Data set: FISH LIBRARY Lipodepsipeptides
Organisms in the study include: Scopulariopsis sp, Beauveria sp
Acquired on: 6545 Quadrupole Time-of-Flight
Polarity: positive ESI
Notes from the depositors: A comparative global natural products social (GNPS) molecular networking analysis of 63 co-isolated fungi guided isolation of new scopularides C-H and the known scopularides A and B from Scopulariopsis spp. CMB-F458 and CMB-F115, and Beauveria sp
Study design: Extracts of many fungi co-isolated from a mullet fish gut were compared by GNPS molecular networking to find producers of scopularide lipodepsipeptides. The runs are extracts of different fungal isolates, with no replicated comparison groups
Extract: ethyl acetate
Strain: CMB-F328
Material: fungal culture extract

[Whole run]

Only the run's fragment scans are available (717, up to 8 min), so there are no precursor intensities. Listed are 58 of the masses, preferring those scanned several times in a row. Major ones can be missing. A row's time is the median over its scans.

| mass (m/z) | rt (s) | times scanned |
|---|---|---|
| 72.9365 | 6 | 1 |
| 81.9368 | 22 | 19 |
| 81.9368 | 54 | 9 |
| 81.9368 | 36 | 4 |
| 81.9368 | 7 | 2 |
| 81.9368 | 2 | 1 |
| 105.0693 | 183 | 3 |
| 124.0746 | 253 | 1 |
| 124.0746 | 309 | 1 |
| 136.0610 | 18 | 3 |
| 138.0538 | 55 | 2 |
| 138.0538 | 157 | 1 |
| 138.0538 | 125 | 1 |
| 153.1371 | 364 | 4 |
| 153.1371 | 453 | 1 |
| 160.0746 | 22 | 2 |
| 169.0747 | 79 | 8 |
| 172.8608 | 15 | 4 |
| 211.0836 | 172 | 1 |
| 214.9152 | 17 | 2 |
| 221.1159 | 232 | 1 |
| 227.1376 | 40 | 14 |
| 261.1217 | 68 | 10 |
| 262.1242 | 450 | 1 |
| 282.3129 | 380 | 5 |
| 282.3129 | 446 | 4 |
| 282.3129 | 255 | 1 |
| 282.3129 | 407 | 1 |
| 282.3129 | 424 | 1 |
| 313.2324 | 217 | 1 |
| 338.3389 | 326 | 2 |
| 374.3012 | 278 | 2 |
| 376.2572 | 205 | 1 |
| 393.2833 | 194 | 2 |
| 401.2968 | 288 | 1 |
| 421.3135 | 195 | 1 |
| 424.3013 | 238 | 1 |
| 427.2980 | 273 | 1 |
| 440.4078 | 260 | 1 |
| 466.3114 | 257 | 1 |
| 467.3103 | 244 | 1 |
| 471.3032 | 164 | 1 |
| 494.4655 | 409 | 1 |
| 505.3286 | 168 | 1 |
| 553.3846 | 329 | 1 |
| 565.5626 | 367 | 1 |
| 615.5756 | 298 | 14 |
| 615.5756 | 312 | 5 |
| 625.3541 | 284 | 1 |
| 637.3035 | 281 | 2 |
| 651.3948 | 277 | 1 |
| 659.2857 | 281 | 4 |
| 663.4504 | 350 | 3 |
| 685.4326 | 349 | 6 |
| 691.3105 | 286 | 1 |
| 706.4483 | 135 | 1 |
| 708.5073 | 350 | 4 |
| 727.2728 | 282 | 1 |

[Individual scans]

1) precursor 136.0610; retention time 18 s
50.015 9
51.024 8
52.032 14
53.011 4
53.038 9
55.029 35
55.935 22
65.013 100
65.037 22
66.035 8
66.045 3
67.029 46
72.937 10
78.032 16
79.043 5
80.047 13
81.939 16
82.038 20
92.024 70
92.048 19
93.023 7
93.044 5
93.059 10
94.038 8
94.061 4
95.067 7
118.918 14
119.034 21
[M+H]+ of C5H5N5. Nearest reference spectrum Adenine, Nc1ncnc2[nH]cnc12; the fit is partial, so an isomer is as likely. Belongs to Organoheterocyclic compounds / Imidazopyrimidines.
Peak assignments:
53.011 C2HN2+ loss of C3H5N3
55.029 C2H3N2+ loss of C3H3N3
65.013 C3HN2+ loss of C2H5N3
67.029 C3H3N2+ loss of C2H3N3
92.024 C4H2N3+ loss of CH4N2
94.038 C4H4N3+ loss of CH2N2
119.034 C5H3N4+ loss of NH3

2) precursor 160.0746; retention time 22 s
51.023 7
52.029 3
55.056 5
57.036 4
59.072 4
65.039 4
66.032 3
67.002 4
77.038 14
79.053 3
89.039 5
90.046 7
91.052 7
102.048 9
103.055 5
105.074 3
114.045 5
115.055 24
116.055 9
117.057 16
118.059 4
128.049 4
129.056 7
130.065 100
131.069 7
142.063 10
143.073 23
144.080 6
Tentatively quinolin-4-ylmethanol, OCc1ccnc2ccccc12 (C10H9NO, [M+H]+).
Possible structures for C10H9NO [M+H]+ (probability):
quinolin-4-ylmethanol, OCc1ccnc2ccccc12: 0.68
other: 0.32
Peak assignments:
51.023 C4H3+
55.056 C4H7+
77.038 C6H5+ loss of C4H5NO
89.039 C7H5+ loss of C3H5NO
91.052 C7H7+ loss of C3H3NO
103.055 C8H7+ loss of C2H3NO
115.055 C9H7+ loss of CH3NO
128.049 C9H6N+ loss of CH4O
130.065 C9H8N+ loss of CH2O

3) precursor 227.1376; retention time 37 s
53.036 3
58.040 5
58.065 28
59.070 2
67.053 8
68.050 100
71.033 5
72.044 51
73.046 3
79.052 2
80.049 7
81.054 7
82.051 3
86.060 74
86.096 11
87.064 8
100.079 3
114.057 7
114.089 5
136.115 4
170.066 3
[M+H]+ of C11H18N2O3. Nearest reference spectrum cyclo(L-Leu-L-4-Hyp), CC(C)CC1NC(=O)C2CC(O)CN2C1=O; the fit is partial, so an isomer is as likely. (Carboxylic acids and derivatives).
Peak assignments:
58.065 C3H8N+
68.050 C4H6N+
72.044 C3H6NO+
80.049 C5H6N+
86.060 C4H8NO+
86.096 C5H12N+
114.089 C6H12NO+

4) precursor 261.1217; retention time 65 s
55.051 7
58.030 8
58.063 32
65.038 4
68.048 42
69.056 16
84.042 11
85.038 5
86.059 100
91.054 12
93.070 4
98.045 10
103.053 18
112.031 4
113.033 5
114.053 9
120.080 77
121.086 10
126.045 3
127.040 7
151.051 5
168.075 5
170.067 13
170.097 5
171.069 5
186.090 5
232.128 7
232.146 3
Ion C14H17N2O3+, likely [M+H]+ of C14H16N2O3; structure open. Class: Carboxylic acids and derivatives.
Possible structures for C14H16N2O3 [M+H]+ (probability):
cyclo(Phe-4-Hyp), O=C1C(Cc2ccccc2)N=C(O)C2CC(O)CN12: 0.44
cyclo(-L-Phe-D-6-Hyp), O=C1C(Cc2ccccc2)N=C(O)C2(O)CCCN12: 0.21
O=C1NC(Cc2ccccc2)C(=O)N2CCC(O)C12: 0.07
3S-hydroxylcyclo(S-Pro-S-Phe), O=C1NC(Cc2ccccc2)C(=O)N2C(O)CCC12: 0.06
other: 0.22
Peak assignments:
58.030 C2H4NO+
58.063 C3H8N+
65.038 C5H5+
68.048 C4H6N+
84.042 C4H6NO+
85.038 C3H5N2O+
86.059 C4H8NO+
91.054 C7H7+
93.070 C7H9+
103.053 C8H7+
113.033 C4H5N2O2+
114.053 C5H8NO2+
120.080 C8H10N+
151.051 C7H7N2O2+
170.097 C12H12N+ loss of C2H5NO3
186.090 C12H12NO+ loss of C2H5NO2

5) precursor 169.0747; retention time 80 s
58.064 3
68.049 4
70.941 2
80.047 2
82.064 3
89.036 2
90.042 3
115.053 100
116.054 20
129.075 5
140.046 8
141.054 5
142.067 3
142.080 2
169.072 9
Tentatively Norharman, c1ccc2c(c1)[nH]c1cnccc12 or a related isomer (C11H8N2, [M+H]+). Class: Indoles and derivatives.
Possible structures for C11H8N2 [M+H]+ (probability):
Norharman, c1ccc2c(c1)[nH]c1cnccc12: 0.49
Carboline, c1ccc2c(c1)[nH]c1ncccc12: 0.05
other: 0.46
Peak assignments:
115.053 C9H7+ loss of C2H2N2

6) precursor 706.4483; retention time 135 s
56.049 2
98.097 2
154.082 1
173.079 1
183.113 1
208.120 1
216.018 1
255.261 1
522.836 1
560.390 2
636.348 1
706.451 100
Tentatively beta-Chaconine, CC1CCC2C(C)C3C(CC4C5CC=C6CC(OC7OC(CO)C(O)C(O)C7OC7OC(C)C(O)C(O)C7O)CCC6(C)C5CCC43C)N2C1 or a related isomer (C39H63NO10, [M+H]+).
Peak assignments:
56.049 C3H6N+
98.097 C6H12N+
173.079 C8H13O4+
560.390 C33H54NO6+
706.451 C39H64NO10+ precursor

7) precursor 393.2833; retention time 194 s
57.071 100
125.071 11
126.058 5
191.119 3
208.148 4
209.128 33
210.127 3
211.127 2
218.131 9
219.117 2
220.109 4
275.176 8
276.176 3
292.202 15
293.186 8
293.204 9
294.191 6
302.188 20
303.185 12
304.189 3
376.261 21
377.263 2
Tentatively CC(C)(C)C(=O)Nc1cc(NC(=O)C(C)(C)C)cc(NC(=O)C(C)(C)C)c1 (C21H33N3O3, [M+NH4]+).
Possible structures for C21H33N3O3 [M+NH4]+ (probability):
CC(C)(C)C(=O)Nc1cc(NC(=O)C(C)(C)C)cc(NC(=O)C(C)(C)C)c1: 0.70
CC(C)(C)C(=O)Nc1cccc(NC(=O)C(C)(C)C)c1NC(=O)C(C)(C)C: 0.04
other: 0.26
Peak assignments:
57.071 C4H9+
125.071 C6H9N2O+
209.128 C11H17N2O2+
275.176 C16H23N2O2+
292.202 C16H26N3O2+
293.186 C16H25N2O3+
376.261 C21H34N3O3+ loss of NH3

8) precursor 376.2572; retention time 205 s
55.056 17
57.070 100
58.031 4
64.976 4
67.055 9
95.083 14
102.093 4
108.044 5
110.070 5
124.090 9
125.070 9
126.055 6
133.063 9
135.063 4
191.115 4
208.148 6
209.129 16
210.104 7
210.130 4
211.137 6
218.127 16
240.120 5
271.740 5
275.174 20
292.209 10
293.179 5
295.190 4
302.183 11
Ion C21H34N3O3+, likely [M+H]+ of C21H33N3O3; structure open. This scan alone may not settle the call.
Possible structures for C21H33N3O3 [M+H]+ (probability):
CC(C)(C)C(=O)Nc1cc(NC(=O)C(C)(C)C)cc(NC(=O)C(C)(C)C)c1: 0.19
other: 0.81
Peak assignments:
55.056 C4H7+
57.070 C4H9+
67.055 C5H7+
108.044 C6H6NO+
110.070 C5H8N3+
125.070 C6H9N2O+
126.055 C6H8NO2+
191.115 C11H15N2O+
209.129 C11H17N2O2+
218.127 C12H16N3O+
275.174 C16H23N2O2+
302.183 C17H24N3O2+ loss of C4H10O

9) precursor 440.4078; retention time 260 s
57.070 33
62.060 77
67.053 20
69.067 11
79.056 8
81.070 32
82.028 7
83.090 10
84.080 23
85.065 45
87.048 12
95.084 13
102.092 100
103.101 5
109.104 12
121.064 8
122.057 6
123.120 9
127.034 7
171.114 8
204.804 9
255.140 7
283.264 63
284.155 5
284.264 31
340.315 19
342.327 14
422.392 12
Ion C27H54NO3+, likely [M+H]+ of C27H53NO3; structure open.
Peak assignments:
57.070 C4H9+
62.060 C2H8NO+
67.053 C5H7+
79.056 C6H7+
81.070 C6H9+
82.028 C4H4NO+
84.080 C5H10N+
85.065 C5H9O+
95.084 C7H11+
102.092 C5H12NO+
121.064 C8H9O+
283.264 C18H35O2+

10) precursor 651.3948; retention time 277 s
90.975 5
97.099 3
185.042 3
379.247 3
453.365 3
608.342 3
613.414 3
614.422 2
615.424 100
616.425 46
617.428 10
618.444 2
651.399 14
Ion C35H61ClNaO7+, likely [M+Na]+ of C35H61ClO7; structure open.
Possible structures for C35H61ClO7 [M+Na]+ (probability):
CCC(CCC(C)C1CCC2C3CC(Cl)C4(O)CC(OC5OC(CO)C(O)C(O)C5O)CCC4(C)C3CCC12C)C(C)C: 0.46
other: 0.54
Peak assignments:
615.424 C35H60NaO7+ loss of HCl
651.399 C35H61ClNaO7+ precursor

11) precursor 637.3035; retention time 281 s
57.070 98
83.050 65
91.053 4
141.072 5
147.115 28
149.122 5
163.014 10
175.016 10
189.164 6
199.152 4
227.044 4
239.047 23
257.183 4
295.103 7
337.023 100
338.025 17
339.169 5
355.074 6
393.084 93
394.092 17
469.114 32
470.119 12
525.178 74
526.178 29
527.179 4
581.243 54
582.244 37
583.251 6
Ion C33H51O8P2+, likely [M+H]+ of C33H50O8P2; structure open.
Possible structures for C33H50O8P2 [M+H]+ (probability):
CC(C)(C)c1ccc(OP2(=O)OCC3(CO2)COP(=O)(Oc2ccc(C(C)(C)C)cc2C(C)(C)C)OC3)c(C(C)(C)C)c1: 0.48
other: 0.52
Peak assignments:
57.070 C4H9+
83.050 C5H7O+
91.053 C7H7+
147.115 C11H15+
163.014 C5H8O4P+
189.164 C14H21+
227.044 C10H12O4P+
393.084 C15H23O8P2+
469.114 C21H27O8P2+
525.178 C25H35O8P2+
581.243 C29H43O8P2+ loss of C4H8
583.251 C29H45O8P2+ loss of C4H6

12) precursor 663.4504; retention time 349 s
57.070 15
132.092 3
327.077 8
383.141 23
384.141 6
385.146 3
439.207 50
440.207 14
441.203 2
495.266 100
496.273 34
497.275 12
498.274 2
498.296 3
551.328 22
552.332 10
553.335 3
Likely Tris(2,4-di-tert-butylphenyl)phosphate, CC(C)(C)c1ccc(OP(=O)(Oc2ccc(C(C)(C)C)cc2C(C)(C)C)Oc2ccc(C(C)(C)C)cc2C(C)(C)C)c(C(C)(C)C)c1 (C42H63O4P, [M+H]+). Class: Organic phosphoric acids and derivatives.
Possible structures for C42H63O4P [M+H]+ (probability):
Tris(2,4-di-tert-butylphenyl)phosphate, CC(C)(C)c1ccc(OP(=O)(Oc2ccc(C(C)(C)C)cc2C(C)(C)C)Oc2ccc(C(C)(C)C)cc2C(C)(C)C)c(C(C)(C)C)c1: 0.82
other: 0.18
Peak assignments:
57.070 C4H9+ from *C(C)(C)C
383.141 C22H24O4P+
495.266 C30H40O4P+
551.328 C34H48O4P+

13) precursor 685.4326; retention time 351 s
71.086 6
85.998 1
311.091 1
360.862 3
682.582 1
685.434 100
Comes out with scan 12, and the two masses fit one molecule, C42H63O4P, as [M+H]+ there and [M+Na]+ here. Likely Tris(2,4-di-tert-butylphenyl)phosphate, CC(C)(C)c1ccc(OP(=O)(Oc2ccc(C(C)(C)C)cc2C(C)(C)C)Oc2ccc(C(C)(C)C)cc2C(C)(C)C)c(C(C)(C)C)c1 (C42H63O4P, [M+Na]+). Class: Organic phosphoric acids and derivatives. This ion alone may not settle the call.
Peak assignments:
71.086 C5H11+
685.434 C42H63NaO4P+ precursor

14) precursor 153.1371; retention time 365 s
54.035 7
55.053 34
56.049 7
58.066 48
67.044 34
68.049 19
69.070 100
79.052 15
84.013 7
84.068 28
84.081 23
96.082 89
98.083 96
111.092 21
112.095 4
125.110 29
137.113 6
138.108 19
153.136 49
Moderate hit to 1,8-Diazabicyclo[5.4.0]undec-7-ene, C1CCC2=NCCCN2CC1; C9H16N2 as [M+H]+. The formula is firmer than the structure. Belongs to Organoheterocyclic compounds > Azepanes.
Peak assignments:
54.035 C3H4N+ loss of C6H13N
55.053 C4H7+ loss of C5H10N2
56.049 C3H6N+ loss of C6H11N
68.049 C4H6N+ loss of C5H11N
69.070 C5H9+ loss of C4H8N2
96.082 C6H10N+ loss of C3H7N
111.092 C6H11N2+ loss of C3H6

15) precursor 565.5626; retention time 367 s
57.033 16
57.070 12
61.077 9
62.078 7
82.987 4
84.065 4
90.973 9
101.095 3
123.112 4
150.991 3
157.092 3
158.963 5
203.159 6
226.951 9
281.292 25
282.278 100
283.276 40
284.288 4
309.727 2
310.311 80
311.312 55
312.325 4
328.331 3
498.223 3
Tentatively N-[2-(hexadecanoylamino)ethyl]octadecanamide, CCCCCCCCCCCCCCCCCC(=O)NCCNC(=O)CCCCCCCCCCCCCCC or a related isomer (C36H72N2O2, [M+H]+).
Peak assignments:
57.033 C3H5O+
57.070 C4H9+
61.077 C2H9N2+
281.292 C18H37N2+
282.278 C18H36NO+
283.276 C17H35N2O+
310.311 C20H40NO+
312.325 C20H42NO+

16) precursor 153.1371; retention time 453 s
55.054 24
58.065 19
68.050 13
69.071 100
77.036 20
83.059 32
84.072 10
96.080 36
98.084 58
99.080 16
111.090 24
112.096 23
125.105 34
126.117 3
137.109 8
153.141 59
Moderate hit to 1,8-Diazabicyclo[5.4.0]undec-7-ene, C1CCC2=NCCCN2CC1; C9H16N2 as [M+H]+. The formula is firmer than the structure. Compound class: Azepanes.
Peak assignments:
69.071 C5H9+ loss of C4H8N2
96.080 C6H10N+ loss of C3H7N
111.090 C6H11N2+ loss of C3H6
125.105 C7H13N2+ loss of C2H4

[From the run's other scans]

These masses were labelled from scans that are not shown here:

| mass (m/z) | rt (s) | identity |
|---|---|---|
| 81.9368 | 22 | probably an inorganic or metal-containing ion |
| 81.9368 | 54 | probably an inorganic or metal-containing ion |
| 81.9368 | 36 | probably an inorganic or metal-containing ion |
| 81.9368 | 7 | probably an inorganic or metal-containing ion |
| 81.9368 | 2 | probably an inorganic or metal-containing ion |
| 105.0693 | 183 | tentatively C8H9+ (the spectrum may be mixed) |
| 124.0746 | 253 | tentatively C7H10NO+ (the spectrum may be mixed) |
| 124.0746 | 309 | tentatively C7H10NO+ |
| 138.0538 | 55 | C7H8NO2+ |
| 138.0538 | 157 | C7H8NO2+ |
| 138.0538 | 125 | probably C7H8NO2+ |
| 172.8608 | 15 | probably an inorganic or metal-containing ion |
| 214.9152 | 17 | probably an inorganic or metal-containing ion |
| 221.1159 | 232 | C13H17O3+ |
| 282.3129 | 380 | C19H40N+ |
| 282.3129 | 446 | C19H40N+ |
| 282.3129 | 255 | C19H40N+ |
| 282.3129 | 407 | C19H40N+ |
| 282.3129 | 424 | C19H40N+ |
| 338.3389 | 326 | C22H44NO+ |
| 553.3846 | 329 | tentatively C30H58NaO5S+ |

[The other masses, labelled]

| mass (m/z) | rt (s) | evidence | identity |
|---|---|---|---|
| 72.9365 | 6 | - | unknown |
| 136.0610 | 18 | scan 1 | tentatively Adenine or an isomer, C5H5N5 [M+H]+ |
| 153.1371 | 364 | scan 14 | tentatively 1,8-Diazabicyclo[5.4.0]undec-7-ene or an isomer, C9H16N2 [M+H]+, usually a lab contaminant |
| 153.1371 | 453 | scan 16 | tentatively 1,8-Diazabicyclo[5.4.0]undec-7-ene or an isomer, C9H16N2 [M+H]+, usually a lab contaminant |
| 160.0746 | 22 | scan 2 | tentatively quinolin-4-ylmethanol, C10H9NO [M+H]+ |
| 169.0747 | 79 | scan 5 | tentatively Norharman or an isomer, C11H8N2 [M+H]+ |
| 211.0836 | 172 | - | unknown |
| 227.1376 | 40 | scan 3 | tentatively cyclo(L-Leu-L-4-Hyp) or an isomer, C11H18N2O3 [M+H]+ |
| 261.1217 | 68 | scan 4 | probably C14H16N2O3 [M+H]+ |
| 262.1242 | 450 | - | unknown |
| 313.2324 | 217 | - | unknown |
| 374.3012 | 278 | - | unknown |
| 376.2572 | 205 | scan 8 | probably C21H33N3O3 [M+H]+ |
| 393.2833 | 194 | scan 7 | tentatively CC(C)(C)C(=O)Nc1cc(NC(=O)C(C)(C)C)cc(NC(=O)C(C)(C)C)c1, C21H33N3O3 [M+NH4]+, usually a lab contaminant |
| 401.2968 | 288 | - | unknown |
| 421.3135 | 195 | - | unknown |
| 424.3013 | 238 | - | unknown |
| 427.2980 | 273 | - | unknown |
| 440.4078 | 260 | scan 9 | probably C27H53NO3 [M+H]+ |
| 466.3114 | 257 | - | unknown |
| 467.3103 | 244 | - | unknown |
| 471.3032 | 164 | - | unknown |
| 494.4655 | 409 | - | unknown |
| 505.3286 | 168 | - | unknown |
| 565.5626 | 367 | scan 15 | tentatively N-[2-(hexadecanoylamino)ethyl]octadecanamide or an isomer, C36H72N2O2 [M+H]+, usually a lab contaminant |
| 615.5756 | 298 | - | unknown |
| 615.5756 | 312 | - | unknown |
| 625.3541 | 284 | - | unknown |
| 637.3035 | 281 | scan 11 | probably C33H50O8P2 [M+H]+ |
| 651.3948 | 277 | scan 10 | probably C35H61ClO7 [M+Na]+ |
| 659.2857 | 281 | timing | probably [M+Na]+ of the molecule that gives 637.3035 (C33H50O8P2) |
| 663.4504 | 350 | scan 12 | likely Tris(2,4-di-tert-butylphenyl)phosphate, C42H63O4P [M+H]+, usually a lab contaminant |
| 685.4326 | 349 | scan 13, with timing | probably [M+Na]+ of the molecule that gives 663.4504 (likely Tris(2,4-di-tert-butylphenyl)phosphate), usually a lab contaminant |
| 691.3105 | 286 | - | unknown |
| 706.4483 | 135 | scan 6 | tentatively beta-Chaconine or an isomer, C39H63NO10 [M+H]+ |
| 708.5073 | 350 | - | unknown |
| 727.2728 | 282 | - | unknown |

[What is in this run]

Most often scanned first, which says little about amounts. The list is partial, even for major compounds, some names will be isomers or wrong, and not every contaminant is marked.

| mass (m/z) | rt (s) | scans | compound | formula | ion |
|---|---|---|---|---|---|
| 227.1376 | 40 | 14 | tentatively cyclo(L-Leu-L-4-Hyp) or an isomer | C11H18N2O3 | [M+H]+ |
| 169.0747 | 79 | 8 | tentatively Norharman or an isomer | C11H8N2 | [M+H]+ |
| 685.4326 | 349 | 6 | likely Tris(2,4-di-tert-butylphenyl)phosphate, usually a lab contaminant | C42H63O4P | probably [M+Na]+ |
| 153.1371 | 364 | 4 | tentatively 1,8-Diazabicyclo[5.4.0]undec-7-ene or an isomer, usually a lab contaminant | C9H16N2 | [M+H]+ |
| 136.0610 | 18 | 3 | tentatively Adenine or an isomer | C5H5N5 | [M+H]+ |
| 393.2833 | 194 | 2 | tentatively CC(C)(C)C(=O)Nc1cc(NC(=O)C(C)(C)C)cc(NC(=O)C(C)(C)C)c1, usually a lab contaminant | C21H33N3O3 | [M+NH4]+ |
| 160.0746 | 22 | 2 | tentatively quinolin-4-ylmethanol | C10H9NO | [M+H]+ |
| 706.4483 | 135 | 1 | tentatively beta-Chaconine or an isomer | C39H63NO10 | [M+H]+ |
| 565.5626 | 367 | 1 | tentatively N-[2-(hexadecanoylamino)ethyl]octadecanamide or an isomer, usually a lab contaminant | C36H72N2O2 | [M+H]+ |